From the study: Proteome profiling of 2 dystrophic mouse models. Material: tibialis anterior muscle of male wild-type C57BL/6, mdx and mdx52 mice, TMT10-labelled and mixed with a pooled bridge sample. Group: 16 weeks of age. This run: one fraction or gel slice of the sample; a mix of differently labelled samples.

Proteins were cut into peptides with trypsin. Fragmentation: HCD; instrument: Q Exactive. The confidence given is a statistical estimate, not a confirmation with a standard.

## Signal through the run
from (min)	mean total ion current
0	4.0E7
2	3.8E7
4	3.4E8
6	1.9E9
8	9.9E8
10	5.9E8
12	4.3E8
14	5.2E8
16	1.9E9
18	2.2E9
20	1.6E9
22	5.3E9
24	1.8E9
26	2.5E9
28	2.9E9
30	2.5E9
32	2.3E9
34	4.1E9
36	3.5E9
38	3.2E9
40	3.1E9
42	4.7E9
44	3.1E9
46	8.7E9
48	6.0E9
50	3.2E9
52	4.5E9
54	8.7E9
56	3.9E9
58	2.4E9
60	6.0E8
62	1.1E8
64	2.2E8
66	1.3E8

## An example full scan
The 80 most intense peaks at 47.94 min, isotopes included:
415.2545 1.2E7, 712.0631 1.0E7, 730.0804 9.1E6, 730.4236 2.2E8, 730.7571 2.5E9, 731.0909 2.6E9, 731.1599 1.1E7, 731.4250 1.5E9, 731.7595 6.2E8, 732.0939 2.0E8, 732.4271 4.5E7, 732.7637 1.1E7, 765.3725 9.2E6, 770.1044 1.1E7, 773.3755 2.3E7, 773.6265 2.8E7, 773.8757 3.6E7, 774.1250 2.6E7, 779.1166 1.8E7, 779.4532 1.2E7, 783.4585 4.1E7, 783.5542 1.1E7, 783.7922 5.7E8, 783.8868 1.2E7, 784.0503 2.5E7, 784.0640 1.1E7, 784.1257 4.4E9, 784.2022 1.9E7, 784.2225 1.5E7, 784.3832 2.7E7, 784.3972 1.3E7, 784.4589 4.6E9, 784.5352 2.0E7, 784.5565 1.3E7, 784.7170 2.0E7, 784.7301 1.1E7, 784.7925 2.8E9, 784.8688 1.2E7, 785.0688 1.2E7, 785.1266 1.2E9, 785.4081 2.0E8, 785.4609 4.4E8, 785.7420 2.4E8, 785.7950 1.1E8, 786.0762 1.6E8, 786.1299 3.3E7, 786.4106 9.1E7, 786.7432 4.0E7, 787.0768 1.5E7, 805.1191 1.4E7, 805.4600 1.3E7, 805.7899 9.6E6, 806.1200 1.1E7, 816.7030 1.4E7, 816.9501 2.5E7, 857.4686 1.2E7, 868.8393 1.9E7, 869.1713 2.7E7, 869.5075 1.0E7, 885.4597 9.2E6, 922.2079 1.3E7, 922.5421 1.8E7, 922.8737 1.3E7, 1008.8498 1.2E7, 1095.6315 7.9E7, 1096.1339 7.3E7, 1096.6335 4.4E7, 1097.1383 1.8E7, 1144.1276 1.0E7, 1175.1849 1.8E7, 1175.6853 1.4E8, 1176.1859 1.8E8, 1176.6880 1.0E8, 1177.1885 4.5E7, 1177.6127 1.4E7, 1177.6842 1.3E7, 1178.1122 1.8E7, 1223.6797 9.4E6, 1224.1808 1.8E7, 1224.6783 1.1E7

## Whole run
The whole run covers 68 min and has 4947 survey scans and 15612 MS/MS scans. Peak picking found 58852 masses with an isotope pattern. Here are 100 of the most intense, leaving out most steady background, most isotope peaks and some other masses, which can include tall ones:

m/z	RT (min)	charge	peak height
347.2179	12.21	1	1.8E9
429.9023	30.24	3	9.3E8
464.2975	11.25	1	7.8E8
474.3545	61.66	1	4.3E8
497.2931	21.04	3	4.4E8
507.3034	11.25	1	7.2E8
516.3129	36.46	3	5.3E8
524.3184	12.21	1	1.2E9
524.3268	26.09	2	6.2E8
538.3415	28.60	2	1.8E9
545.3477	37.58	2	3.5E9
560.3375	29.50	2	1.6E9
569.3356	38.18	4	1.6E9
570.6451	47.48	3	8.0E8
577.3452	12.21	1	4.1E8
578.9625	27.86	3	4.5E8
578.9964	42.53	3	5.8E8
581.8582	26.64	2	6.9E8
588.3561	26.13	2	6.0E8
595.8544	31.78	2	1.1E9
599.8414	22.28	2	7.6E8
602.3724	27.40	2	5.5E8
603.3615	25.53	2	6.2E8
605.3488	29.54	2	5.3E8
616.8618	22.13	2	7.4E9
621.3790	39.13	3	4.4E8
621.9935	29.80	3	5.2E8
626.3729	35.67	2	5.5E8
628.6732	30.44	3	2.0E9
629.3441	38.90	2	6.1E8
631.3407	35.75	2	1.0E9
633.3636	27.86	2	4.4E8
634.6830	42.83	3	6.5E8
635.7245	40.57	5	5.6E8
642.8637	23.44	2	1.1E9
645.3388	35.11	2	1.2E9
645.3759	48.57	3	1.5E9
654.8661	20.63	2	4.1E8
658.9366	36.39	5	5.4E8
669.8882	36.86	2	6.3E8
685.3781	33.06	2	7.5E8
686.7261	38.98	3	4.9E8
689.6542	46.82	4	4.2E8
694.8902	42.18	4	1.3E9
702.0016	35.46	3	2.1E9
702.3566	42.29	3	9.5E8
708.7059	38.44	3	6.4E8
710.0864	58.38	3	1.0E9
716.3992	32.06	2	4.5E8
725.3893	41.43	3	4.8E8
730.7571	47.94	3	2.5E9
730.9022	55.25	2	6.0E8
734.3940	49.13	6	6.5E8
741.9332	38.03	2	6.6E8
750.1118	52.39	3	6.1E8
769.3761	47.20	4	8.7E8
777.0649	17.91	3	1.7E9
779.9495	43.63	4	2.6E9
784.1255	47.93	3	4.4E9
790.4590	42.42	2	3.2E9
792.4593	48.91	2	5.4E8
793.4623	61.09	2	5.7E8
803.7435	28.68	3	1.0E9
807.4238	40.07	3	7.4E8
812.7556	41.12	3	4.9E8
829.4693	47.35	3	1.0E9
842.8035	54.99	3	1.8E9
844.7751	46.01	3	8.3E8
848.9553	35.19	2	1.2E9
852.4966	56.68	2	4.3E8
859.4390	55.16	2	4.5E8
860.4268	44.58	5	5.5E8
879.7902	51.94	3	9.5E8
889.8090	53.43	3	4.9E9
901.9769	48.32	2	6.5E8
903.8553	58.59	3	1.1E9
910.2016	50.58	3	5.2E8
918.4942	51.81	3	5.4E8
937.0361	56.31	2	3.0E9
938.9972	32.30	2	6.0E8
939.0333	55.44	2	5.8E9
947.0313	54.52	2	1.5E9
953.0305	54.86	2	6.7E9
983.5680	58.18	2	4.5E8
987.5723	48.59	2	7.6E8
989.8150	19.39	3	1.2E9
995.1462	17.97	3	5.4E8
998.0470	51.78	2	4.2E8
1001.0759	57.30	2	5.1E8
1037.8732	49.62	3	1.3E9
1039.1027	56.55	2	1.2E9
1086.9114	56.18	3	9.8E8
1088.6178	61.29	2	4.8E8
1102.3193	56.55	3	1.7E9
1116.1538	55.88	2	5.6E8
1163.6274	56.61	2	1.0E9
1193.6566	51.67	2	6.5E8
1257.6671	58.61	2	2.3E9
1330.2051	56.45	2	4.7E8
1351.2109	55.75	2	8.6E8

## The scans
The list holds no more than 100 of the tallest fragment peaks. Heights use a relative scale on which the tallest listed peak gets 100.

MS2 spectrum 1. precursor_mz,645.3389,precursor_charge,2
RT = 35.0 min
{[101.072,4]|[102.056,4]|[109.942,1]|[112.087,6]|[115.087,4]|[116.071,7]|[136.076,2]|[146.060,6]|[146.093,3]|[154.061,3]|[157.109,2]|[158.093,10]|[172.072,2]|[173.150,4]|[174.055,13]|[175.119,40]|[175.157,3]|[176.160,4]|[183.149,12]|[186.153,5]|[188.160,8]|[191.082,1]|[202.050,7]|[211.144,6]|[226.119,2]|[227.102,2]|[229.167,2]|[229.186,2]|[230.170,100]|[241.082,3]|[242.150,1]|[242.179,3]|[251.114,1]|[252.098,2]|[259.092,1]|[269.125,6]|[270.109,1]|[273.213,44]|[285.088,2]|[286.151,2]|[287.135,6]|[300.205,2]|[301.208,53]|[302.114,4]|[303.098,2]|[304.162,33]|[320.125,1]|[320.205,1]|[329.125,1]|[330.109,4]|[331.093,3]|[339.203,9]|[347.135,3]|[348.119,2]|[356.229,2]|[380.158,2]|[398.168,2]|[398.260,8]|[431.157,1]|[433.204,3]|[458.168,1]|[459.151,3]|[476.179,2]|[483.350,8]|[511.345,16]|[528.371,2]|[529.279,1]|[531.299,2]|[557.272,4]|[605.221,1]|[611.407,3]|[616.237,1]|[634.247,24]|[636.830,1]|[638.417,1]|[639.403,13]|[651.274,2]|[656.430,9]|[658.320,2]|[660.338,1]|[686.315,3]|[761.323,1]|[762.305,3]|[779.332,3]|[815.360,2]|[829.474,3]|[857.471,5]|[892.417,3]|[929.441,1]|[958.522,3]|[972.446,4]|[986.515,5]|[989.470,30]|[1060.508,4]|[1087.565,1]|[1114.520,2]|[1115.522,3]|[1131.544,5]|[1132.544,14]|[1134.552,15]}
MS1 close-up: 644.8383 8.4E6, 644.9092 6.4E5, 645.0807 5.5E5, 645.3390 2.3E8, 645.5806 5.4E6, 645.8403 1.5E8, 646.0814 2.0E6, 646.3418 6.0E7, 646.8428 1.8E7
Sequence: (tmt)-APIQW(diox)EER (high, 90%)
Protein: Isocitrate dehydrogenase [NAD] subunit alpha, mitochondrial (Idh3a, Q9D6R2)
Peak identities: 230.170 cleaved tag | 301.208 b1 | 273.213 a1 | 175.119 y1 | 304.162 y2 | 989.470 y7 | 634.247 y4-NH3 | 511.345 b3 | 639.403 b4 | 183.149 internal-PI-CO | 158.093 y1-NH3 | 339.203 internal-PIQ | 483.350 a3 | 398.260 b2 | 287.135 y2-NH3 | 211.144 internal-PI | 112.087 R-NH3 immonium | 857.471 b5 | 986.515 b6 | 557.272 internal-PIQW(diox) | 101.072 Q immonium | 102.056 E immonium | 330.109 internal-W(diox)E-H2O | 972.446 y7-NH3 | 347.135 internal-QW(diox) | 686.315 internal-PIQW(diox)E | 892.417 y6 | 958.522 a6 | 829.474 a5 | 762.305 y5-NH3 | 779.332 y5 | 611.407 a4 | 433.204 y3 | 241.082 internal-EE-H2O | 286.151 y2-H2O | 348.119 internal-W(diox)E | 157.109 y1-H2O | 651.274 y4 | 815.360 internal-PIQW(diox)EE | 476.179 internal-QW(diox)E | 605.221 internal-QW(diox)EE | 761.323 y5-H2O | 259.092 internal-EE | 458.168 internal-QW(diox)E-H2O | 242.150 internal-IQ | 320.125 internal-W(diox)E-CO | 636.830 p-NH3++

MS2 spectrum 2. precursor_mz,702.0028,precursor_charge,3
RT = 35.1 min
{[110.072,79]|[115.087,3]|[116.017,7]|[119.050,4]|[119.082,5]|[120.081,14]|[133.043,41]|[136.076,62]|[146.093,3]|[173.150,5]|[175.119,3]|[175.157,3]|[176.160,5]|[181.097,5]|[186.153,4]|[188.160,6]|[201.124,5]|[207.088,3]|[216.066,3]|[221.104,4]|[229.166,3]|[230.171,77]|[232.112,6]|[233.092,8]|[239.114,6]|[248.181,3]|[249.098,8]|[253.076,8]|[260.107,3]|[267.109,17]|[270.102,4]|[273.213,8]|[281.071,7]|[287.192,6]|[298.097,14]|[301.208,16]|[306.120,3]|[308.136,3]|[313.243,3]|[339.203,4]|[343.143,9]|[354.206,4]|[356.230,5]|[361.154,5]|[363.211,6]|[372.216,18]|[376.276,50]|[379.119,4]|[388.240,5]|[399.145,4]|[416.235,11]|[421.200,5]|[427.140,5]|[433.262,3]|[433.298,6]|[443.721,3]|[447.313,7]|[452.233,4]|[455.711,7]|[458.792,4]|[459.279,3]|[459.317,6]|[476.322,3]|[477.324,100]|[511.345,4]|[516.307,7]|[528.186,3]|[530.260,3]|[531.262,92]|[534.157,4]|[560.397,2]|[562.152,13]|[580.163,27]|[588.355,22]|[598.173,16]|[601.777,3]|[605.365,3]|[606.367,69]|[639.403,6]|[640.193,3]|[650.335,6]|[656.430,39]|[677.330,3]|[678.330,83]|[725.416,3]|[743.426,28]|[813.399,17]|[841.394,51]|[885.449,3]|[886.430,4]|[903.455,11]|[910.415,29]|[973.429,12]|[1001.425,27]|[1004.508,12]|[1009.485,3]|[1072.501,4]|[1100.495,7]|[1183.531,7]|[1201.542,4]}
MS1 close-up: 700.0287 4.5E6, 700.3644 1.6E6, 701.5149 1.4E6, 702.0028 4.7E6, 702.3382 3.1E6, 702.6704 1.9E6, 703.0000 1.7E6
Sequence: (tmt)-GEDFYC(cam)VTC(cam)HETK(tmt) (very high, 99%)
Protein: Four and a half LIM domains protein 1 (Fhl1, P97447)
Peak identities: 477.324 y2 | 531.262 b3 | 678.330 b4 | 110.072 H immonium | 230.171 cleaved tag | 606.367 y3 | 136.076 Y immonium | 841.394 b5 | 376.276 y1 | 133.043 C(cam) immonium | 743.426 y4 | 1001.425 b6 | 588.355 y3-H2O | 372.216 y4++ | 267.109 internal-HE | 813.399 a5 | 298.097 internal-C(cam)H | 120.081 F immonium | 973.429 a6 | 1004.508 y6 | 903.455 y5 | 416.235 b2 | 343.143 internal-C(cam)VT-H2O | 249.098 internal-HE-H2O | 1100.495 b7 | 1183.531 b8-H2O | 232.112 internal-C(cam)V-CO | 363.211 y4-H2O++ | 239.114 internal-HE-CO | 650.335 a4 | 287.192 b1 | 459.317 y2-H2O | 201.124 internal-VT | 427.140 internal-C(cam)HE | 361.154 internal-C(cam)VT | 388.240 a2 | 452.233 y5++ | 886.430 y5-NH3 | 1072.501 a7 | 270.102 internal-C(cam)H-CO | 1201.542 b8 | 399.145 internal-TC(cam)H | 260.107 internal-C(cam)V | 528.186 internal-TC(cam)HE | 885.449 y5-H2O | 443.721 y5-NH3++ | 725.416 y4-H2O

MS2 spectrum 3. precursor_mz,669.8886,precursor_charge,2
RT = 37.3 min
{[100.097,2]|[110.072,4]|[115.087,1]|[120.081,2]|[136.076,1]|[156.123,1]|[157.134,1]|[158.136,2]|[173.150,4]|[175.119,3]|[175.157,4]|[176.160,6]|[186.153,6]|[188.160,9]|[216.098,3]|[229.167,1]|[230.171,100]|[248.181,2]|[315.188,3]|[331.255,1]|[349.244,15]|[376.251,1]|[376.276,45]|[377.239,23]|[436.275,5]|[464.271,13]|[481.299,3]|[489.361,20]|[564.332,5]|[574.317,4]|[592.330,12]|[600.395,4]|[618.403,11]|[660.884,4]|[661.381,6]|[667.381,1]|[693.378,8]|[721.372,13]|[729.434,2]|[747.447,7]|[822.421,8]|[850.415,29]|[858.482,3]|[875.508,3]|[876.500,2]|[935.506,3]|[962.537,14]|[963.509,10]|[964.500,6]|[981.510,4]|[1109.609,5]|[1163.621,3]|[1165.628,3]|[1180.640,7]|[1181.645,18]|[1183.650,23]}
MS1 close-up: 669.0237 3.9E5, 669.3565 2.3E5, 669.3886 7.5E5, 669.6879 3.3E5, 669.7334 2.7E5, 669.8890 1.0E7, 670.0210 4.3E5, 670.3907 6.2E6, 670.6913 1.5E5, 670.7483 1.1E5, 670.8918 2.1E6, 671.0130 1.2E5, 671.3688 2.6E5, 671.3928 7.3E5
Sequence: (tmt)-FSQEEIK(tmt) (high, 90%); else (tmt)-FSQEELK(tmt) (very low, 10%)
Mass alone cannot separate the I and L versions.
Protein: Myosin regulatory light chain 11 (Myl11, P97457) (or a close relative)
Peak identities for the first candidate: 230.171 cleaved tag | 376.276 y1 | 850.415 b5 | 377.239 b1 | 489.361 y2 | 349.244 a1 | 962.537 y6 | 721.372 b4 | 464.271 b2 | 592.330 b3 | 618.403 y3 | 963.509 b6 | 693.378 a4 | 822.421 a5 | 747.447 y4 | 661.381 p-NH3++ | 436.275 a2 | 564.332 a3 | 600.395 y3-H2O | 660.884 p-H2O++ | 574.317 b3-H2O | 858.482 y5-NH3 | 875.508 y5 | 935.506 a6 | 216.098 internal-SQ | 120.081 F immonium | 729.434 y4-H2O

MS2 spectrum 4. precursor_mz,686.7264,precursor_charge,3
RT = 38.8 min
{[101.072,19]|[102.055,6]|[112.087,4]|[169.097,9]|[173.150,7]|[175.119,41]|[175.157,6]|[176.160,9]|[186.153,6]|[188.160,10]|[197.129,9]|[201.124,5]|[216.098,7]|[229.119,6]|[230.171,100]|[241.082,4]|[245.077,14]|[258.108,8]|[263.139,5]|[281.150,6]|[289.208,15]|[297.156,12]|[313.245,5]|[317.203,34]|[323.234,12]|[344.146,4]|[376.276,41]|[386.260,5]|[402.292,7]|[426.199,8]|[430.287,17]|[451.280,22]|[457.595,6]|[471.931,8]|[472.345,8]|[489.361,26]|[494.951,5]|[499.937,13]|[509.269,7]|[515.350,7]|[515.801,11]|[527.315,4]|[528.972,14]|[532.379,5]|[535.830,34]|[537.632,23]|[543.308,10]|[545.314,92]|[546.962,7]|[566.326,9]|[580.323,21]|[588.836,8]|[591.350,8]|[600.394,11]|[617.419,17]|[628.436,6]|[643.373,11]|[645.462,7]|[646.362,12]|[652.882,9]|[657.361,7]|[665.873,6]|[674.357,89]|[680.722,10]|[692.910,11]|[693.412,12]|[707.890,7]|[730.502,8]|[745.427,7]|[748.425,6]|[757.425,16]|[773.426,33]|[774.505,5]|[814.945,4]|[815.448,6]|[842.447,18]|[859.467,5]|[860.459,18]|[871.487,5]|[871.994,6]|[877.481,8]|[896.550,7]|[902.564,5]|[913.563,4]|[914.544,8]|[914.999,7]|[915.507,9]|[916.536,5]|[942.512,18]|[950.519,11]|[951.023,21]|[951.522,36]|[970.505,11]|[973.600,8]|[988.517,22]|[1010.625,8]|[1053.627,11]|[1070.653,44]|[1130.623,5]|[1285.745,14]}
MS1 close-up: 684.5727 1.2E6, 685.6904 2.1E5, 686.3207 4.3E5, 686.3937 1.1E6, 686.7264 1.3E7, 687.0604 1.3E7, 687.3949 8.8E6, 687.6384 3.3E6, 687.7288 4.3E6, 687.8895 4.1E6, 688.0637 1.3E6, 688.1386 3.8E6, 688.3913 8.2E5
Sequence: (tmt)-SLDEVSQPAQELK(tmt)R (very high, 99%)
Protein: Collagen alpha-3(VI) chain (Col6a3, E9PWQ3)
Peak identities: 230.171 cleaved tag | 545.314 b3 | 674.357 b4 | 1070.653 y7 | 175.119 y1 | 535.830 y7++ | 317.203 b1 | 773.426 b5 | 988.517 b7 | 101.072 Q immonium | 860.459 b6 | 842.447 b6-H2O | 430.287 b2 | 757.425 y11++ | 289.208 a1 | 1285.745 y9 | 245.077 internal-DE | 693.412 y10++ 13C | 646.362 a4 | 323.234 y3++ | 297.156 internal-QPA | 643.373 y9++ | 1053.627 y7-NH3 | 600.394 internal-ELK(tmt) | 970.505 b7-H2O | 692.910 y10++ | 680.722 p-H2O+++ | 169.097 internal-PA | 973.600 y6 | 591.350 y8-NH3++ | 426.199 internal-PAQE | 258.108 internal-QE | 402.292 a2 | 645.462 y3 | 745.427 a5 | 515.350 y2-NH3 | 216.098 internal-SQ | 229.119 internal-LD | 748.425 y11-H2O++ | 102.055 E immonium | 628.436 y3-NH3 | 871.994 y13++ 13C | 815.448 y12++ 13C | 902.564 y5 | 774.505 y4 | 871.487 y13++ | 201.124 internal-LD-CO | 532.379 y2 | 527.315 y7-NH3++ | 814.945 y12++ | 344.146 internal-DEV | 112.087 R-NH3 immonium

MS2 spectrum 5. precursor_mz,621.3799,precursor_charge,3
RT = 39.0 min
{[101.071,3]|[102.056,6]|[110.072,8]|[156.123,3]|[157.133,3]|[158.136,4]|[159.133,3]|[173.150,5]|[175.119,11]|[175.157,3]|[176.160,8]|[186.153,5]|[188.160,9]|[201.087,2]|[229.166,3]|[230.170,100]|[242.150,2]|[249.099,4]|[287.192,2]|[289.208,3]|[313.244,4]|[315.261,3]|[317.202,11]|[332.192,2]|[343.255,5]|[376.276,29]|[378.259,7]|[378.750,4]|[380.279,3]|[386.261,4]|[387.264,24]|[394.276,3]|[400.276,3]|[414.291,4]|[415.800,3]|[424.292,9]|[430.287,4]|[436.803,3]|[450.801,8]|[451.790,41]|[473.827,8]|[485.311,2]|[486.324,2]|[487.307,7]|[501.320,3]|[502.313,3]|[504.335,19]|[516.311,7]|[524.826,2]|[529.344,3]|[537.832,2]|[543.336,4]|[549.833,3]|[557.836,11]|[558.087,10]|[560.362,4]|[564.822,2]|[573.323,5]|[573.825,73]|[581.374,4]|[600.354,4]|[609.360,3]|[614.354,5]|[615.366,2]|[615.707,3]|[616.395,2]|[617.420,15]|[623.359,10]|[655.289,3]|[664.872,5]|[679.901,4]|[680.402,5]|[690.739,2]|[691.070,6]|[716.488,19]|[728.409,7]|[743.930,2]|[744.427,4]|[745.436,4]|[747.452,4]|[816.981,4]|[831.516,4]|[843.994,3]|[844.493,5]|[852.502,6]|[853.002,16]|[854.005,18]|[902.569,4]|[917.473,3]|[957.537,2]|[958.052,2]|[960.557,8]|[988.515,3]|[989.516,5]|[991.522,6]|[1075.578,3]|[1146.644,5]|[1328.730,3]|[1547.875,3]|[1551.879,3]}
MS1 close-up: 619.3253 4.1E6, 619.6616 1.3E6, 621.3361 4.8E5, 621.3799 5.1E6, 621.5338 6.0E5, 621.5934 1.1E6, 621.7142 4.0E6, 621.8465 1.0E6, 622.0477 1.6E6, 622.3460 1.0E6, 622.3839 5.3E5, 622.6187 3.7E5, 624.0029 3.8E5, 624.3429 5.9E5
Sequence: (tmt)-SLK(tmt)DEDVLQK(tmt) (very high, 99%)
Protein: Very-long-chain enoyl-CoA reductase (Tecr, Q9CY27)
Peak identities: 230.170 cleaved tag | 573.825 b6++ | 451.790 b4++ | 376.276 y1 | 504.335 y2 | 716.488 y4 | 617.420 y3 | 317.202 b1 | 623.359 b7++ | 960.557 y6 | 516.311 b5++ | 487.307 y2-NH3 | 102.056 E immonium | 1146.644 b6 | 614.354 b7-H2O++ | 680.402 b8++ 13C | 430.287 b2 | 831.516 y5 | 679.901 b8++ | 902.569 b4 | 744.427 b9++ 13C | 289.208 a1 | 394.276 b3++ | 615.707 p-NH3+++ | 101.071 Q immonium | 1075.578 y7 | 743.930 b9++ | 564.822 b6-H2O++ | 486.324 y2-H2O

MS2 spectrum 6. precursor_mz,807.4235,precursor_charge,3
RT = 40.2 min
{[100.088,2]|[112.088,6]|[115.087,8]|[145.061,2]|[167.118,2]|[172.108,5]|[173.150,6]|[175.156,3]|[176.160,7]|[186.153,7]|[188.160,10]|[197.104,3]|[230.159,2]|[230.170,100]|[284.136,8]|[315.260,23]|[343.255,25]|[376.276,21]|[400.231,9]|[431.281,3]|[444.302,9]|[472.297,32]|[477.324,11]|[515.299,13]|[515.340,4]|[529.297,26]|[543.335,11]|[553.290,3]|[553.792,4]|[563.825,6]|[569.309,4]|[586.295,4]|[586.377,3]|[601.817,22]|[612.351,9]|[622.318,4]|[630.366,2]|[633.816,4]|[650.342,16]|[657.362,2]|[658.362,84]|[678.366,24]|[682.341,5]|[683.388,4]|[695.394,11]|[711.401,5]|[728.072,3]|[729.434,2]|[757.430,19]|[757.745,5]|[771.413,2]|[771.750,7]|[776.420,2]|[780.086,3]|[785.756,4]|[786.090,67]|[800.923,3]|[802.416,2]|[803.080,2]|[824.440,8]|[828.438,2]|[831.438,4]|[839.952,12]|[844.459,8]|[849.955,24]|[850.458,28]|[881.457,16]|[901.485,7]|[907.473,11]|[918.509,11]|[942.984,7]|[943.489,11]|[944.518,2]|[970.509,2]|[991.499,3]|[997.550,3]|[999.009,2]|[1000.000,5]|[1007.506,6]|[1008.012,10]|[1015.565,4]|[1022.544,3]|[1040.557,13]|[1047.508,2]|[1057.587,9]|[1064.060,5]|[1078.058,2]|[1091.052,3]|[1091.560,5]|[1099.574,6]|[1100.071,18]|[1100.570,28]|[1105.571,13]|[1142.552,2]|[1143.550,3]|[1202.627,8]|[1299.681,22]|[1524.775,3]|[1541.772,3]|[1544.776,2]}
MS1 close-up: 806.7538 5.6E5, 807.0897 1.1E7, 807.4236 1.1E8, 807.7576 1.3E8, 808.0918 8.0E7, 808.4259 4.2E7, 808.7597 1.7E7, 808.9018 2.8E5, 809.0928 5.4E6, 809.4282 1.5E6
Sequence: (tmt)-LEADVSGRPPPTM(ox)EW(diox)TK(tmt) (moderate, 75%); else (tmt)-LEADVSGRPP(ox)PTMEW(diox)TK(tmt) (very low, 5%); else (tmt)-LEADVSGRPPP(ox)TMEW(diox)TK(tmt) (very low, 5%)
These differ only in where the modification sits.
Protein: Titin (Ttn, A2ASS6)
Peak identities for the first candidate: 230.170 cleaved tag | 658.362 b4 | 786.090 p-CH4SO+++ | 472.297 b2 | 529.297 b8++ | 343.255 b1 | 678.366 y3-NH3 | 315.260 a1 | 1299.681 y9-CH4SO | 601.817 y8-CH4SO++ | 376.276 y1 | 757.430 b5 | 650.342 y9-CH4SO++ | 1105.571 y7-CH4SO | 1040.557 b8-NH3 | 477.324 y2 | 543.335 b3 | 907.473 y5-CH4SO | 695.394 y3 | 400.231 internal-VSGR | 444.302 a2 | 1057.587 b8 | 1202.627 y8-CH4SO | 824.440 y4 | 844.459 b6 | 901.485 b7 | 112.088 R-NH3 immonium | 682.341 y9++ | 569.309 b9-NH3++ | 515.340 a3 | 633.816 y8++ | 230.159 y2-H2O++ | 729.434 a5 | 630.366 a4

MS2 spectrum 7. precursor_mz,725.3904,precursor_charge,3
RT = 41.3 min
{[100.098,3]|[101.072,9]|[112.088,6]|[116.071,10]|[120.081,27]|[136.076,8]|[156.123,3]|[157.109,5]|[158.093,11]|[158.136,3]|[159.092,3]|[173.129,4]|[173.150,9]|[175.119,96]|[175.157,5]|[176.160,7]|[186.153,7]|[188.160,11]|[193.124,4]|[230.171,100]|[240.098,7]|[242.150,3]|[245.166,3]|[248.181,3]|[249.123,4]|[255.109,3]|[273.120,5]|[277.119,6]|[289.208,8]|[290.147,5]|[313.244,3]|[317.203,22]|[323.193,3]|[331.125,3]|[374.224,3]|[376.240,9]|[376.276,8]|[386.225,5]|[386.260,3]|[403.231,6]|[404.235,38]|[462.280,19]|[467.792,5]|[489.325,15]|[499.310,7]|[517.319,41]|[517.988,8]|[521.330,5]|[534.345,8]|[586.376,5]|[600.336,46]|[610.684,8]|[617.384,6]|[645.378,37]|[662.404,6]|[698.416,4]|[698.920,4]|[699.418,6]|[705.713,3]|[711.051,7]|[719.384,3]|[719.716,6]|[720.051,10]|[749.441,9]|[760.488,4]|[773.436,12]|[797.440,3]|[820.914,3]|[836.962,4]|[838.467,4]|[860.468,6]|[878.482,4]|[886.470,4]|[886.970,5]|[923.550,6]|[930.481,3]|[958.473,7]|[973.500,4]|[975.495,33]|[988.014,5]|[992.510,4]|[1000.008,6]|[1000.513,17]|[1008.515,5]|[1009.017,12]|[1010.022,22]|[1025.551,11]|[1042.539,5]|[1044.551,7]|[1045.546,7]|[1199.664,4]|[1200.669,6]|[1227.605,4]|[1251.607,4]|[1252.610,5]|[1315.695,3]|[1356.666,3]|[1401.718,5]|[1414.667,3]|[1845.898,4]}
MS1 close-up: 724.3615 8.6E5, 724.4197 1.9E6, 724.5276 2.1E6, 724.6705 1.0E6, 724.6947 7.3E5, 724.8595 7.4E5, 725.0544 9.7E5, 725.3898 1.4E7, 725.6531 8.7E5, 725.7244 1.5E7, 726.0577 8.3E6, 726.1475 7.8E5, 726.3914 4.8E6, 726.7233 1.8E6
Sequence: (tmt)-SSLQQSDFEYK(tmt)LDR (very high, 99%)
Protein: Nebulin (Neb, A0A571BF58)
Peak identities: 230.171 cleaved tag | 175.119 y1 | 600.336 y7++ | 517.319 b3 | 404.235 b2 | 645.378 b4 | 975.495 b7 | 120.081 F immonium | 317.203 b1 | 462.280 y5++ | 489.325 a3 | 773.436 b5 | 158.093 y1-NH3 | 720.051 p-NH3+++ 13C | 101.072 Q immonium | 749.441 internal-YK(tmt)LD | 376.240 a2 | 289.208 a1 | 136.076 Y immonium | 499.310 b3-H2O | 958.473 b7-NH3 | 112.088 R-NH3 immonium | 403.231 y3 | 719.716 p-NH3+++ | 617.384 a4 | 860.468 b6 | 923.550 y5 | 277.119 internal-FE | 1200.669 y7 13C | 290.147 y2 | 386.225 b2-H2O | 886.970 b11++ 13C | 521.330 internal-YK(tmt) | 586.376 internal-K(tmt)LD | 1401.718 y9 | 1252.610 b9 13C | 273.120 y2-NH3 | 157.109 y1-H2O | 1199.664 y7 | 886.470 b11++ | 249.123 internal-FE-CO | 1251.607 b9 | 760.488 y4 | 331.125 internal-QSD | 719.384 p-H2O+++ | 1414.667 b10 | 242.150 internal-LQ | 797.440 internal-FEYK(tmt) | 820.914 y11-NH3++

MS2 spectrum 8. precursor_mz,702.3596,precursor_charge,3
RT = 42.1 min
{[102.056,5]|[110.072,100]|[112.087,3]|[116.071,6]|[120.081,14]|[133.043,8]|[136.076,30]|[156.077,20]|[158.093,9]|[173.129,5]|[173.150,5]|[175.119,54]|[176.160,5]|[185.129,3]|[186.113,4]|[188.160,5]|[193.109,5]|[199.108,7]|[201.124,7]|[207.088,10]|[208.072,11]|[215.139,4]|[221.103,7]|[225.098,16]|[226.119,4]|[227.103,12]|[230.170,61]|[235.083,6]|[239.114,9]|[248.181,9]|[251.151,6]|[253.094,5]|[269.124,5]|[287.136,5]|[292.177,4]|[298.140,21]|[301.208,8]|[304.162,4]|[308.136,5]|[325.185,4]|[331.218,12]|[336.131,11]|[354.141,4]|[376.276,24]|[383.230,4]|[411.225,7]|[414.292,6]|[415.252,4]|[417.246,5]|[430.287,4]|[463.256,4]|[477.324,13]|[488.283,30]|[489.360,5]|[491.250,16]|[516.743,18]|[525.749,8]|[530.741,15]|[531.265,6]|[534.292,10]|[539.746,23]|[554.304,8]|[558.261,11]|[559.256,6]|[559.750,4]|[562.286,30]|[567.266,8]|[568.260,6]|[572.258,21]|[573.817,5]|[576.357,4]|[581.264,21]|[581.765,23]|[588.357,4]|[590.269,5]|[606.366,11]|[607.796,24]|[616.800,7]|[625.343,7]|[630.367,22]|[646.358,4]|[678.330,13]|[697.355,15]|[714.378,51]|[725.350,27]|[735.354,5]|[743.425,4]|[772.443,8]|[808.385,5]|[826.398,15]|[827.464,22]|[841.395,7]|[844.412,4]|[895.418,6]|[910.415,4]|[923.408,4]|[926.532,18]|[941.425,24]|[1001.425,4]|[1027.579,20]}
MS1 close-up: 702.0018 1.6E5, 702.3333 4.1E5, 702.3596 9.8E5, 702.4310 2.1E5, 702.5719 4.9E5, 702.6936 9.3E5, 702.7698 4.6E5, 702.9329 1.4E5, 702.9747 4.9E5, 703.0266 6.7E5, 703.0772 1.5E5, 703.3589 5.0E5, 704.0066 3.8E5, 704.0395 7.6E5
Sequence: (tmt)-TC(cam)AYTN(deam)HTVLPEALER (very high, 99%)
Protein: Glycogen phosphorylase, muscle form (Pygm, Q9WUB3) (or a close relative)
Peak identities: 110.072 H immonium | 230.170 cleaved tag | 175.119 y1 | 714.378 y6 | 488.283 y4 | 136.076 Y immonium | 562.286 b3 | 725.350 b4 | 941.425 b6 | 539.746 b7++ | 581.765 b8-H2O++ 13C | 827.464 y7 | 581.264 b8-H2O++ | 298.140 internal-PEA | 1027.579 y9 | 926.532 y8 | 225.098 internal-N(deam)H-CO | 491.250 b2 | 530.741 b7-H2O++ | 826.398 b5 | 697.355 y6-NH3 | 227.103 internal-PE | 331.218 b1 | 336.131 internal-TN(deam)H-H2O | 534.292 a3 | 158.093 y1-NH3 | 239.114 internal-HT | 133.043 C(cam) immonium | 199.108 internal-PE-CO | 201.124 internal-TV | 411.225 internal-LPEA | 221.103 internal-HT-H2O | 590.269 b8++ | 808.385 b5-H2O | 102.056 E immonium | 173.129 internal-TV-CO | 417.246 y3 | 287.136 y2-NH3 | 573.817 y10-H2O++ | 253.094 internal-N(deam)H | 923.408 b6-H2O | 354.141 internal-TN(deam)H | 463.256 a2 | 304.162 y2 | 185.129 internal-AL | 112.087 R-NH3 immonium

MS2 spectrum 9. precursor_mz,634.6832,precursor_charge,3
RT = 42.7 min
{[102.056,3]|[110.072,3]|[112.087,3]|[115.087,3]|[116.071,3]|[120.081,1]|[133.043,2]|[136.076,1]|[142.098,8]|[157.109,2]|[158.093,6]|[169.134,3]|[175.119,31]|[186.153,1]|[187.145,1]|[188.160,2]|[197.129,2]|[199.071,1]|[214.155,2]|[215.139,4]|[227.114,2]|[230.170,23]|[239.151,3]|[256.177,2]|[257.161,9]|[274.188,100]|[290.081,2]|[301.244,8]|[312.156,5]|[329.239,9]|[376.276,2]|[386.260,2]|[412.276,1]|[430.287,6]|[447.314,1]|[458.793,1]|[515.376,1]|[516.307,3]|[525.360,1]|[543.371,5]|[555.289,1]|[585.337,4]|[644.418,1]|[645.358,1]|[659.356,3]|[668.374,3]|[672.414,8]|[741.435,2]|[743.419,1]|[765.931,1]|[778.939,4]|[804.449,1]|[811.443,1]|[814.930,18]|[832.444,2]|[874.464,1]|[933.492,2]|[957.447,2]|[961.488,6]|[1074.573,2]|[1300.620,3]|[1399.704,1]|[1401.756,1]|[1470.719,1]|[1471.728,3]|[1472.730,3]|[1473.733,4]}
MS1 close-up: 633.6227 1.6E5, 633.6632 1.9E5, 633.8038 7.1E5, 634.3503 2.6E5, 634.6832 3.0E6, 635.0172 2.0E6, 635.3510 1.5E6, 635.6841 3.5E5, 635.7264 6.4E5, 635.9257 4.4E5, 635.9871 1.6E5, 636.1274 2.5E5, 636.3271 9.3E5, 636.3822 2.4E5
Sequence: (tmt)-VTLEC(cam)ELSRPVDVR (very high, 99%)
Protein: Obscurin (Obscn, A2AAJ9)
Peak identities: 274.188 y2 | 175.119 y1 | 230.170 cleaved tag | 814.930 b12++ | 257.161 y2-NH3 | 329.239 b1 | 672.414 b4 | 301.244 a1 | 430.287 b2 | 961.488 b6 | 158.093 y1-NH3 | 543.371 b3 | 312.156 internal-PVD | 215.139 internal-TL | 585.337 y5 | 112.087 R-NH3 immonium | 102.056 E immonium | 659.356 b9++ | 169.134 internal-PV-CO | 290.081 internal-EC(cam) | 133.043 C(cam) immonium | 741.435 y6 | 157.109 y1-H2O | 832.444 b5 | 256.177 y2-H2O | 197.129 internal-PV | 1074.573 b7 | 933.492 a6 | 525.360 b3-H2O | 515.376 a3 | 187.145 internal-TL-CO | 644.418 a4 | 412.276 b2-H2O | 804.449 a5 | 811.443 y7-NH3

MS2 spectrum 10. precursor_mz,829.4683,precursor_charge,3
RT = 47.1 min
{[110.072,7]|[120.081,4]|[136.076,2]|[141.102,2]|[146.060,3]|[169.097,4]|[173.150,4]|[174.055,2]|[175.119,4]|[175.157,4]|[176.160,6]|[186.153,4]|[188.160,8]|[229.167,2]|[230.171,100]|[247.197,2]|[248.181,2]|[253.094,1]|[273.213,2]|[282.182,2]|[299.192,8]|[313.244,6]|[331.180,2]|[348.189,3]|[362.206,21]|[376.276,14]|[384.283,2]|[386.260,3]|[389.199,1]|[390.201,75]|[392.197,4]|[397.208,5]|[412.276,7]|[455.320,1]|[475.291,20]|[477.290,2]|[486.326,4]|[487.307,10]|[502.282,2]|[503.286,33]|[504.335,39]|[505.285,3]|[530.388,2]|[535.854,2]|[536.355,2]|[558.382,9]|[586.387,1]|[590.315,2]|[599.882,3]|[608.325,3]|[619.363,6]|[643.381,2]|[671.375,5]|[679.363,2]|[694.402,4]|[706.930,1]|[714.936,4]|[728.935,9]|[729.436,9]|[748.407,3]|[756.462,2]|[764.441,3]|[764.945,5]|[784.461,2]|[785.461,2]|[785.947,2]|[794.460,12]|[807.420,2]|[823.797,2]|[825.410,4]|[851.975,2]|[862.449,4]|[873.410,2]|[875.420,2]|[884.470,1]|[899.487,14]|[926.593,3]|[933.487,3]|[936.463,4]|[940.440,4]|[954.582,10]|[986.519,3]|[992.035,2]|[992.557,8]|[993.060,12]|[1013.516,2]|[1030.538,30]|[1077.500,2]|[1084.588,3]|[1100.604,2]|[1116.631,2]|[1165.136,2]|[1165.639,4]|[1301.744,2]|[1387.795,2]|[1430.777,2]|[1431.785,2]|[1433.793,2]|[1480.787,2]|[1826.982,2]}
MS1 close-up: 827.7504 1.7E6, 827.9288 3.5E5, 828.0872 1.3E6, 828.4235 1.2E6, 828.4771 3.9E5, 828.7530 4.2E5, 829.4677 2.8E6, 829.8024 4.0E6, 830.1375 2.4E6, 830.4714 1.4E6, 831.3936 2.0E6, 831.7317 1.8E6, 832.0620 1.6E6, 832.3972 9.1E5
Sequence: (tmt)-C(cam)IPALDSLK(tmt)PANEDQK(tmt) (very high, 99%)
Protein: 60 kDa heat shock protein, mitochondrial (Hspd1, P63038)
Peak identities: 230.171 cleaved tag | 390.201 b1 | 504.335 y2 | 503.286 b2 | 1030.538 y7 | 362.206 a1 | 475.291 a2 | 376.276 y1 | 899.487 b6 | 794.460 y10++ | 993.060 y14++ 13C | 487.307 y2-NH3 | 729.436 b9++ 13C | 728.935 b9++ | 558.382 internal-SLK(tmt) | 992.557 y14++ | 619.363 y3 | 671.375 b4 | 397.208 internal-PALD | 694.402 y8++ | 169.097 internal-PA | 486.326 y2-H2O | 862.449 y5 | 748.407 y4 | 986.519 b7 | 933.487 y6 | 785.461 y10-H2O++ | 1013.516 y7-NH3 | 785.947 y10-NH3++ | 784.461 b5 | 823.797 p-NH3+++ | 851.975 y11++ | 756.462 a5 | 282.182 internal-IPA | 141.102 internal-PA-CO | 643.381 a4 | 1387.795 y8 | 992.035 b14++ | 455.320 internal-K(tmt)P

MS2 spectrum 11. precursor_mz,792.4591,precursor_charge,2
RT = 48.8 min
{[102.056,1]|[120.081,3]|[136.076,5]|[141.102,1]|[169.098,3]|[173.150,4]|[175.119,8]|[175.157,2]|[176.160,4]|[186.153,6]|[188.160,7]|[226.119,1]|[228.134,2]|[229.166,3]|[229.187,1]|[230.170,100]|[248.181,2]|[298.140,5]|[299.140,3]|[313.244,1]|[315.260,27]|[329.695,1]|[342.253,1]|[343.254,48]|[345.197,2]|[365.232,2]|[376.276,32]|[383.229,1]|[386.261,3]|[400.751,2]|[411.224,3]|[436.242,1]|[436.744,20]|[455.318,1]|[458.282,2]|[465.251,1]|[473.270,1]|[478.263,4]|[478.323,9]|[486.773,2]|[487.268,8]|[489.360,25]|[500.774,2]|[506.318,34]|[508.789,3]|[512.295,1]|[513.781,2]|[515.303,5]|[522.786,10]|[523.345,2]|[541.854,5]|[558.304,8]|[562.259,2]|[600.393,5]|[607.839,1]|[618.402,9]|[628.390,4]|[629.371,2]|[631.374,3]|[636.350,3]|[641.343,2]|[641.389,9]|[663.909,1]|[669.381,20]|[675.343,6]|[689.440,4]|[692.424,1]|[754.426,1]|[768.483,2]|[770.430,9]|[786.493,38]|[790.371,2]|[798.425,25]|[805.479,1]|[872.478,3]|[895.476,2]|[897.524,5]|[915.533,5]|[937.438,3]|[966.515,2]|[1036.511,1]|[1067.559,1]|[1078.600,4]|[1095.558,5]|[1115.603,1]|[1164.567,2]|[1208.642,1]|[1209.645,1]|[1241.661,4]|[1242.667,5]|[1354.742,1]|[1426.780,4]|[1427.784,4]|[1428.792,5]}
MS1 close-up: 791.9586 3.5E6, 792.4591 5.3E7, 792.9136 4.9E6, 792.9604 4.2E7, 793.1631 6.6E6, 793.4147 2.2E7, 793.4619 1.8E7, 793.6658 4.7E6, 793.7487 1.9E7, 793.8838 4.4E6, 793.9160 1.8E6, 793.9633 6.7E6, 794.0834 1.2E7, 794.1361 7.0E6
Sequence: (tmt)-LYYEPAELK(tmt) (very high, 99%)
Protein: Phosphorylase b kinase regulatory subunit alpha, skeletal muscle isoform (Phka1, P18826)
Peak identities: 230.170 cleaved tag | 343.254 b1 | 786.493 y5 | 506.318 b2 | 376.276 y1 | 315.260 a1 | 489.360 y2 | 798.425 b4 | 669.381 b3 | 641.389 a3 | 770.430 a4 | 478.323 a2 | 618.402 y3 | 1095.558 b7 | 298.140 internal-EPA | 1242.667 y8 13C | 897.524 y6-H2O | 600.393 y3-H2O | 136.076 Y immonium | 915.533 y6 | 1241.661 y8 | 1078.600 y7 | 689.440 y4 | 169.098 internal-PA | 411.224 internal-PAEL | 966.515 b6 | 895.476 b5 | 768.483 y5-H2O | 1209.645 b8 13C | 1208.642 b8 | 141.102 internal-PA-CO | 102.056 E immonium | 1067.559 a7
Looks chimeric with: (tmt)-RGTGGVDTAAVGAVFDISNADR [z=3] - 175.119 y1 | 562.259 y5 | 675.343 y6 | 790.371 y7 | 872.478 b7 | 937.438 y8 | 1036.511 y9 | 1115.603 b10 | 1164.567 y11

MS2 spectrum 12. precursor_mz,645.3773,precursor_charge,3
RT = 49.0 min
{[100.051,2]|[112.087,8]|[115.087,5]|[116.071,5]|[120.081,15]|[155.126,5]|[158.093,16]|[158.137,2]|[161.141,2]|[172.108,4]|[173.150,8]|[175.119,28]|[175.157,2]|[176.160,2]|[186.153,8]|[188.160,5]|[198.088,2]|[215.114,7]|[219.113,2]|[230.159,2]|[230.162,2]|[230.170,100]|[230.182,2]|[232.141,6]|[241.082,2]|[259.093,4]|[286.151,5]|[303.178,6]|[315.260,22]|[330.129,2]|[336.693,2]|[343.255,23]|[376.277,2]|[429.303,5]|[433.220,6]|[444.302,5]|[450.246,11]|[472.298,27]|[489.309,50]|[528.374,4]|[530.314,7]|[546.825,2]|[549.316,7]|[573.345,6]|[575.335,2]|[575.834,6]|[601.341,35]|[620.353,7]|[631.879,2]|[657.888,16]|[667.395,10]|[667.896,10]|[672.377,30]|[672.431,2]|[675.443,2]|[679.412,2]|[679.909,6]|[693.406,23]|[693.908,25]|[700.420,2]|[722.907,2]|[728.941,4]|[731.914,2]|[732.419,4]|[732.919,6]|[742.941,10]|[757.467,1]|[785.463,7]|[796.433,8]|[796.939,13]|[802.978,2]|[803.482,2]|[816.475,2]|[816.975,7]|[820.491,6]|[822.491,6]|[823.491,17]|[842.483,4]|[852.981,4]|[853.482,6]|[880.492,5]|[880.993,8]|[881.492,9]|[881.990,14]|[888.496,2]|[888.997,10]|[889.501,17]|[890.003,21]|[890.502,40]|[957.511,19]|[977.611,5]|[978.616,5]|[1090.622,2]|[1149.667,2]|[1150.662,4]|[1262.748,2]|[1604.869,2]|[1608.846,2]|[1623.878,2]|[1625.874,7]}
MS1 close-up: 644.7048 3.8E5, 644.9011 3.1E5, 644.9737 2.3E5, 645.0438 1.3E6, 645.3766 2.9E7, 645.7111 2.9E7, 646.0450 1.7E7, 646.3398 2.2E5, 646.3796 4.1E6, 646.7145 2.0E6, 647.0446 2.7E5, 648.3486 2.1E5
Sequence: (tmt)-IEEALGDK(tmt)AVFAGR (very high, 99%)
Protein: Beta-enolase (Eno3, P21550)
Peak identities: 230.170 cleaved tag | 489.309 y7++ | 601.341 b3 | 672.377 b4 | 175.119 y1 | 472.298 b2 | 693.908 b9++ 13C | 693.406 b9++ | 343.255 b1 | 315.260 a1 | 957.511 b7 | 657.888 b8++ | 158.093 y1-NH3 | 120.081 F immonium | 796.939 y13++ 13C | 450.246 y4 | 667.896 y11++ 13C | 742.941 b10++ | 667.395 y11++ | 796.433 y13++ | 112.087 R-NH3 immonium | 530.314 internal-GDK(tmt) | 785.463 b5 | 620.353 y6 | 549.316 y5 | 215.114 y2-NH3 | 303.178 y3 | 573.345 a3 | 232.141 y2 | 433.220 y4-NH3 | 978.616 y7 13C | 444.302 a2 | 429.303 internal-K(tmt)A | 977.611 y7 | 286.151 y3-NH3 | 259.093 internal-EE | 842.483 b6 | 528.374 internal-K(tmt)AV | 546.825 y8++ | 330.129 internal-EEA | 731.914 y12++ | 722.907 y12-H2O++ | 675.443 internal-K(tmt)AVF | 1149.667 y9 | 575.335 y9++ | 816.475 b11++ | 241.082 internal-EE-H2O | 1262.748 y10 | 631.879 y10++ | 219.113 internal-FA | 757.467 a5

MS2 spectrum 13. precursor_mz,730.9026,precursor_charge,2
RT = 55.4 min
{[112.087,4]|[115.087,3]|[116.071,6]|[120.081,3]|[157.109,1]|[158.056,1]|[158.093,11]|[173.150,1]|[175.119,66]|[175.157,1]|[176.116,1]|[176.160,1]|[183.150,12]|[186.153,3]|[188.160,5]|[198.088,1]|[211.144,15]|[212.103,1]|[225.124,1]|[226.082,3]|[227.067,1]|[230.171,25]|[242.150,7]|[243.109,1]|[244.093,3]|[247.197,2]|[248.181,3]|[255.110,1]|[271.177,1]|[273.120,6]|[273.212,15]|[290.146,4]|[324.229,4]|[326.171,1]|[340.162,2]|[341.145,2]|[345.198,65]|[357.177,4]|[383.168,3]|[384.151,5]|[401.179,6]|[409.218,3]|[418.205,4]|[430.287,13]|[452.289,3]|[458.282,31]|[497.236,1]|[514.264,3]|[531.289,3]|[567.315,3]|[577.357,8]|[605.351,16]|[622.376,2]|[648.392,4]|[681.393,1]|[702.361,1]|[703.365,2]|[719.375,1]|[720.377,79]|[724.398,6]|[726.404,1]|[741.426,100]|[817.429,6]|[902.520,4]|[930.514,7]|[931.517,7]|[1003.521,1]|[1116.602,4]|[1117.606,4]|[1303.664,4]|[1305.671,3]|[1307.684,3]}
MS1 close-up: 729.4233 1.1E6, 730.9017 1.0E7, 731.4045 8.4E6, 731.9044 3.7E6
Sequence: (tmt)-DLFDPIIQDR (very high, 99%)
Protein: Creatine kinase M-type (Ckm, P07310)
Peak identities: 741.426 y6 | 720.377 b4 | 175.119 y1 | 345.198 b1 | 458.282 b2 | 230.171 cleaved tag | 605.351 b3 | 211.144 internal-PI | 430.287 a2 | 183.150 internal-PI-CO | 158.093 y1-NH3 | 577.357 a3 | 931.517 b6 13C | 242.150 internal-IQ | 930.514 b6 | 817.429 b5 | 724.398 y6-NH3 | 401.179 y3-NH3 | 273.120 y2-NH3 | 324.229 internal-PII | 290.146 y2 | 112.087 R-NH3 immonium | 418.205 y3 | 1117.606 y9 13C | 357.177 internal-IQD | 1116.602 y9 | 902.520 a6 | 244.093 internal-QD | 531.289 y4 | 567.315 internal-PIIQD | 452.289 internal-PIIQ | 120.081 F immonium | 514.264 y4-NH3 | 326.171 internal-DPI | 157.109 y1-H2O | 1003.521 y8 | 702.361 b4-H2O

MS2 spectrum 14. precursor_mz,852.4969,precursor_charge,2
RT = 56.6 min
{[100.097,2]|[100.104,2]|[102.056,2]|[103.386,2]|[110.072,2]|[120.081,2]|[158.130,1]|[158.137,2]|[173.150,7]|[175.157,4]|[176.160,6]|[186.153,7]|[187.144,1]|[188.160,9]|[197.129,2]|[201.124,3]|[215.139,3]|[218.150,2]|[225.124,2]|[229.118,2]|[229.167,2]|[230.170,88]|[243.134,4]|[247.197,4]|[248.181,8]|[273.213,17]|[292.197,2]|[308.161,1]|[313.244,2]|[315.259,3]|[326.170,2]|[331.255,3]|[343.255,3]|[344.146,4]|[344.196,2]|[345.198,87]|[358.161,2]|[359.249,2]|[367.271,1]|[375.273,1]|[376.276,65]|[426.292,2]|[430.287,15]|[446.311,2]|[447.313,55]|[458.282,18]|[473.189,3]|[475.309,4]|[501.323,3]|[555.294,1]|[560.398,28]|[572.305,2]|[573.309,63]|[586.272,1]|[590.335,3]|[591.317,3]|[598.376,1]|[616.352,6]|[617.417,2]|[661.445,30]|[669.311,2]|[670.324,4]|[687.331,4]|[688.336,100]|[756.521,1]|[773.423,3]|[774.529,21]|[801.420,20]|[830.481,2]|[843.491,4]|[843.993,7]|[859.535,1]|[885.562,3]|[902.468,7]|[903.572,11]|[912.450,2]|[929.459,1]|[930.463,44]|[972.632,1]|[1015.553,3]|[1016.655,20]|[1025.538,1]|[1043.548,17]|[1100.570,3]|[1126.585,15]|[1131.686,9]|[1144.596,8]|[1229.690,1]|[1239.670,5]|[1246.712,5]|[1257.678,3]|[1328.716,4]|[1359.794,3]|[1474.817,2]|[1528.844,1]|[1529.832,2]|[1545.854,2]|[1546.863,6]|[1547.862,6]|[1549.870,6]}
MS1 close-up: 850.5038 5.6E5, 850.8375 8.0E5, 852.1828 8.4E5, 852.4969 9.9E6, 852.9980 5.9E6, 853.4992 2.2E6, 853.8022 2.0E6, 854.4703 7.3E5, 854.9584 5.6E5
Sequence: (tmt)-DIDDLELTLAK(tmt) (very high, 99%)
Protein: Myosin-4 (Myh4, Q5SX39) (or a close relative)
Peak identities: 688.336 b4 | 230.170 cleaved tag | 345.198 b1 | 376.276 y1 | 573.309 b3 | 447.313 y2 | 930.463 b6 | 661.445 y4 | 560.398 y3 | 774.529 y5 | 801.420 b5 | 1016.655 y7 | 458.282 b2 | 1043.548 b7 | 1126.585 b8-H2O | 430.287 a2 | 903.572 y6 | 1131.686 y8 | 1144.596 b8 | 902.468 a6 | 843.993 p-H2O++ 13C | 1239.670 b9-H2O | 1246.712 y9 | 1328.716 b10 | 243.134 internal-LE | 344.146 internal-IDD | 843.491 p-H2O++ | 670.324 b4-H2O | 1359.794 y10 | 885.562 y6-H2O | 773.423 a5 | 1015.553 a7 | 1257.678 b9 | 201.124 internal-ID-CO | 215.139 internal-LT | 473.189 internal-DDLE | 229.118 internal-ID | 359.249 y1-NH3 | 912.450 b6-H2O | 358.161 internal-DLE | 225.124 internal-LE-H2O | 197.129 internal-LT-H2O | 102.056 E immonium | 1229.690 y9-NH3 | 555.294 b3-H2O | 187.144 internal-LT-CO | 756.521 y5-H2O | 1025.538 b7-H2O

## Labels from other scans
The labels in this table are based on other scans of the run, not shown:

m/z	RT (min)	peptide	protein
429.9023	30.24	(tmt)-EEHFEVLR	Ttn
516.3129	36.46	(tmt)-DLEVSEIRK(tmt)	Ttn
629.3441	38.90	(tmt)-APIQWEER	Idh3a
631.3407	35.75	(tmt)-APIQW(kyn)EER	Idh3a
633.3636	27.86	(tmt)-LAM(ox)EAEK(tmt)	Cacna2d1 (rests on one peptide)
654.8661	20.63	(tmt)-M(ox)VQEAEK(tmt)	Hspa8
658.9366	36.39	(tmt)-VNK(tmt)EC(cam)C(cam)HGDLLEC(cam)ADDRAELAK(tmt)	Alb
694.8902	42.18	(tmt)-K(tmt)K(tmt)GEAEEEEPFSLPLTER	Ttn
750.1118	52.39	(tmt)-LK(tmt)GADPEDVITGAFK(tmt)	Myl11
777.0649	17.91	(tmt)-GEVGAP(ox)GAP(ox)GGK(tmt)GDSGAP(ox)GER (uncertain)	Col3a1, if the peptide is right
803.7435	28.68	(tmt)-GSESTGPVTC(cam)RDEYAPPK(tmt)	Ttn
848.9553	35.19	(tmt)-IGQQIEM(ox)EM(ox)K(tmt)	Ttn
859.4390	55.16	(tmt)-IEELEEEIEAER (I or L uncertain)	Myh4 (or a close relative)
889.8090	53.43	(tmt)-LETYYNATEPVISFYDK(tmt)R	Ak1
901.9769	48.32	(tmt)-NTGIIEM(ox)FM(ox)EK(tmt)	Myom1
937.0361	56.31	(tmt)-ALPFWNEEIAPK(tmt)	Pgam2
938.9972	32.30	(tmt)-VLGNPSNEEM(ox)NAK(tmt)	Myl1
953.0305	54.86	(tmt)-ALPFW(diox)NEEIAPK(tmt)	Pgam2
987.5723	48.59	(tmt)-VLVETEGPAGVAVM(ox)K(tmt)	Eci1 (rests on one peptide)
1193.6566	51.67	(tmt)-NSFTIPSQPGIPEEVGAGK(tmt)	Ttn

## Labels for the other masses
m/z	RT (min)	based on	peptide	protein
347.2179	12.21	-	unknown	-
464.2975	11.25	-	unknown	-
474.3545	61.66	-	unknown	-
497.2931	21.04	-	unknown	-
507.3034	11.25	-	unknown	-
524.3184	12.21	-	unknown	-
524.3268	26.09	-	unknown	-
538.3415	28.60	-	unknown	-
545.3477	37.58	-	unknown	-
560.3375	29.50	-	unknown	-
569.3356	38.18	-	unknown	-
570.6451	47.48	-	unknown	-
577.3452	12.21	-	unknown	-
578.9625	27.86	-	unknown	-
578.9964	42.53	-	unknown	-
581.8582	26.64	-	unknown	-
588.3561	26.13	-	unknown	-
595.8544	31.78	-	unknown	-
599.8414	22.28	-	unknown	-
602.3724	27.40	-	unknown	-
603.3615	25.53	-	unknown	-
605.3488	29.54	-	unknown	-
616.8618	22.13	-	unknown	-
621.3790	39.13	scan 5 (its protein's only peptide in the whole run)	(tmt)-SLK(tmt)DEDVLQK(tmt)	Tecr (rests on one peptide)
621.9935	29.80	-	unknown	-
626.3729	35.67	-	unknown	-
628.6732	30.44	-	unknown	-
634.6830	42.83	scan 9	(tmt)-VTLEC(cam)ELSRPVDVR	Obscn
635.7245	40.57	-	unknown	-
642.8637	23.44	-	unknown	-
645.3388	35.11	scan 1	(tmt)-APIQW(diox)EER	Idh3a
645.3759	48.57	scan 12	(tmt)-IEEALGDK(tmt)AVFAGR	Eno3
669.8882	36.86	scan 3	(tmt)-FSQEEIK(tmt)	Myl11 (or a close relative)
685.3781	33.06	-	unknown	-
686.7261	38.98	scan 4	(tmt)-SLDEVSQPAQELK(tmt)R	Col6a3
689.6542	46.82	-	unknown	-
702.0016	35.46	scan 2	(tmt)-GEDFYC(cam)VTC(cam)HETK(tmt)	Fhl1
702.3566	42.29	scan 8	(tmt)-TC(cam)AYTN(deam)HTVLPEALER	Pygm (or a close relative)
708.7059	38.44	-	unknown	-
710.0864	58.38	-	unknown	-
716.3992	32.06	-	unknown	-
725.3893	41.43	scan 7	(tmt)-SSLQQSDFEYK(tmt)LDR	Neb
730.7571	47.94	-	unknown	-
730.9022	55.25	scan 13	(tmt)-DLFDPIIQDR	Ckm
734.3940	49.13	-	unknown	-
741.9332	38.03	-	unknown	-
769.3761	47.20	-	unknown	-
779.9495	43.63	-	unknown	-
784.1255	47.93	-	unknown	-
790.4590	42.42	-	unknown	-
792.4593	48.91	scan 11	(tmt)-LYYEPAELK(tmt)	Phka1
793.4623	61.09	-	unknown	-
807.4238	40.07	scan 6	(tmt)-LEADVSGRPPPTM(ox)EW(diox)TK(tmt) (site uncertain)	Ttn
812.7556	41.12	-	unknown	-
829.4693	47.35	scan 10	(tmt)-C(cam)IPALDSLK(tmt)PANEDQK(tmt)	Hspd1
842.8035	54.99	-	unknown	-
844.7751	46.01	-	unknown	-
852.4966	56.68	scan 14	(tmt)-DIDDLELTLAK(tmt)	Myh4 (or a close relative)
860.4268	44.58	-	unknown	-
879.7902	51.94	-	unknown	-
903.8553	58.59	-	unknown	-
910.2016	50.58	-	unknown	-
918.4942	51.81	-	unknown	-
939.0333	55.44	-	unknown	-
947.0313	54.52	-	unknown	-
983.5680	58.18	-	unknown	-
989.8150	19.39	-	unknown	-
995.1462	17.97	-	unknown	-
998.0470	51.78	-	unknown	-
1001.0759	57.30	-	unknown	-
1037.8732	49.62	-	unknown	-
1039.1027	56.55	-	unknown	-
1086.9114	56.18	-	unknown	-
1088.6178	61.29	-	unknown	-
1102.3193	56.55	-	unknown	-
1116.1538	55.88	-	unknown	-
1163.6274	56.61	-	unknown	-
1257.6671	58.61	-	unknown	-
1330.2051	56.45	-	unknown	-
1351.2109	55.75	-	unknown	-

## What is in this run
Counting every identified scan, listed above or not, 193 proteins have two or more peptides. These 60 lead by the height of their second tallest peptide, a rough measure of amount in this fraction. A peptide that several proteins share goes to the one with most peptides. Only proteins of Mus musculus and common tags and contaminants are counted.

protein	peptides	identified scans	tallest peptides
Titin (Ttn, A2ASS6)	223	291	1.3E9 1.2E9 1.0E9
Myosin regulatory light chain 11 (Myl11, P97457)	13	24	6.3E8 6.1E8 2.0E8
Albumin (Alb, P07724)	6	10	1.8E9 5.4E8 1.7E7
Myosin-4 (Myh4, Q5SX39)	87	144	4.5E8 4.3E8 2.4E8
Beta-enolase (Eno3, P21550)	10	15	1.5E9 3.9E8 2.6E7
Obscurin (Obscn, A2AAJ9)	14	21	6.5E8 3.8E8 2.8E8
Phosphoglycerate mutase 2 (Pgam2, O70250)	6	28	6.7E9 2.9E8 6.7E7
Adenylate kinase isoenzyme 1 (Ak1, Q9R0Y5)	4	13	4.9E9 2.6E8 2.8E6
Creatine kinase M-type (Ckm, P07310)	12	20	6.0E8 2.3E8 1.5E8
Plectin (Plec, Q9QXS1)	24	26	3.3E8 2.2E8 8.6E7
Filamin-C (Flnc, Q8VHX6)	11	15	7.3E8 2.2E8 1.9E8
Actin, alpha skeletal muscle (Acta1, P68134)	13	17	2.3E8 1.9E8 1.8E8
Tropomyosin alpha-1 chain (Tpm1, P58771)	25	43	2.7E8 1.7E8 1.3E8
Glycogen phosphorylase, muscle form (Pygm, Q9WUB3)	20	30	9.5E8 1.7E8 1.1E8
Myosin light chain 1/3, skeletal muscle isoform (Myl1, P05977)	12	16	6.0E8 1.7E8 5.4E7
Sarcoplasmic/endoplasmic reticulum calcium ATPase 1 (Atp2a1, Q8R429)	27	40	2.4E8 1.6E8 1.5E8
Myosin-1 (Myh1, Q5SX40)	33	44	1.6E8 1.5E8 1.1E8
Leucine-rich PPR motif-containing protein, mitochondrial (Lrpprc, Q6PB66)	6	7	2.8E8 1.5E8 5.1E6
Isoform 3 of Titin (Ttn, A2ASS6-3)	4	4	1.9E8 1.3E8 2.0E6
Nebulin (Neb, A0A571BF58)	58	82	4.8E8 1.1E8 7.3E7
Alpha-actinin-3 (Actn3, O88990)	22	34	1.8E8 1.0E8 6.1E7
Tropomyosin beta chain (Tpm2, P58774)	19	23	1.0E8 8.2E7 5.3E7
Heat shock 70 kDa protein 4 (Hspa4, Q61316)	3	4	1.5E8 8.1E7 3.6E7
Collagen alpha-1(III) chain (Col3a1, P08121)	3	7	1.7E9 7.2E7 9.3E5
Parvalbumin alpha (Pvalb, P32848)	7	9	1.9E8 6.4E7 4.0E7
Fructose-bisphosphate aldolase A (Aldoa, P05064)	9	14	8.4E7 6.2E7 6.0E7
Cytoplasmic dynein 1 heavy chain 1 (Dync1h1, Q9JHU4)	4	5	8.7E7 6.0E7 2.0E6
Beta-taxilin (Txlnb, Q8VBT1)	3	4	6.2E7 5.3E7 1.6E6
Glyceraldehyde-3-phosphate dehydrogenase (Gapdh, P16858)	5	8	1.2E8 5.0E7 4.1E7
Pyruvate kinase PKM (Pkm, P52480)	12	13	1.3E8 4.9E7 4.5E7
Phosphoglucomutase-1 (Pgm1, Q9D0F9)	5	5	7.7E7 4.9E7 6.4E6
Heat shock cognate 71 kDa protein (Hspa8, P63017)	9	13	4.1E8 4.2E7 1.2E7
ATP synthase F(1) complex subunit alpha, mitochondrial (Atp5f1a, Q03265)	12	14	6.3E7 4.1E7 1.4E7
Acyl carrier protein, mitochondrial (Ndufab1, Q9CR21)	3	5	4.4E7 4.0E7 1.6E6
Myomesin 2 (Myom2, Q14BI5)	16	18	6.6E7 3.9E7 2.5E7
Calsequestrin-1 (Casq1, O09165)	6	14	1.5E8 3.8E7 1.4E7
Acylamino-acid-releasing enzyme (Apeh, Q8R146)	2	4	8.0E7 3.6E7
Isocitrate dehydrogenase [NAD] subunit alpha, mitochondrial (Idh3a, Q9D6R2)	3	15	1.2E9 3.5E7 2.3E7
Troponin C, skeletal muscle (Tnnc2, P20801)	7	10	6.5E7 3.4E7 1.8E7
Myosin-binding protein C, fast-type (Mybpc2, Q5XKE0)	14	19	4.0E7 3.3E7 1.7E7
Alpha-actinin-2 (Actn2, Q9JI91)	15	19	1.8E8 3.0E7 2.9E7
Nebulin-related-anchoring protein (Nrap, Q80XB4)	3	3	7.8E7 3.0E7 2.4E6
Filamin-A (Flna, Q8BTM8)	3	6	9.1E7 2.9E7 2.8E7
Cysteine--tRNA ligase, cytoplasmic (Cars1, Q9ER72)	2	2	3.5E7 2.9E7
Sarcalumenin (Srl, Q7TQ48)	7	9	3.4E7 2.7E7 1.3E7
Endoplasmic reticulum chaperone BiP (Hspa5, P20029)	4	5	3.1E7 2.6E7 2.0E7
Glycerol-3-phosphate dehydrogenase [NAD(+)], cytoplasmic (Gpd1, P13707)	4	4	3.1E7 2.6E7 9.0E6
AP-1 complex subunit beta-1 (Ap1b1, O35643)	2	4	4.0E7 2.6E7
Peptidyl-prolyl cis-trans isomerase NIMA-interacting 4 (Pin4, Q9CWW6)	2	3	3.3E7 2.6E7
Talin-1 (Tln1, P26039)	3	4	6.1E7 2.5E7 1.5E7
Troponin T, fast skeletal muscle (Tnnt3, Q9QZ47)	8	9	5.0E7 2.2E7 2.1E7
Cell surface glycoprotein MUC18 (Mcam, Q8R2Y2)	2	3	2.6E7 2.2E7
Alpha-actinin-4 (Actn4, P57780)	2	3	3.2E7 2.1E7
Malate dehydrogenase, mitochondrial (Mdh2, P08249)	4	4	7.3E7 2.0E7 1.6E7
Xin actin-binding repeat-containing protein 2 (Xirp2, Q4U4S6)	3	4	2.3E7 2.0E7 9.0E6
Radixin (Rdx, P26043)	4	4	3.8E7 1.8E7 1.0E7
Myomesin-1 (Myom1, Q62234)	6	9	6.5E8 1.6E7 1.2E7
Glycogen debranching enzyme (Agl, F8VPN4)	5	5	2.5E7 1.6E7 5.5E6
Apoptosis-inducing factor 1, mitochondrial (Aifm1, Q9Z0X1)	2	2	1.9E8 1.6E7
Myosin-binding protein C, slow-type (Mybpc1, Q6P6L5)	14	14	2.0E7 1.5E7 7.4E6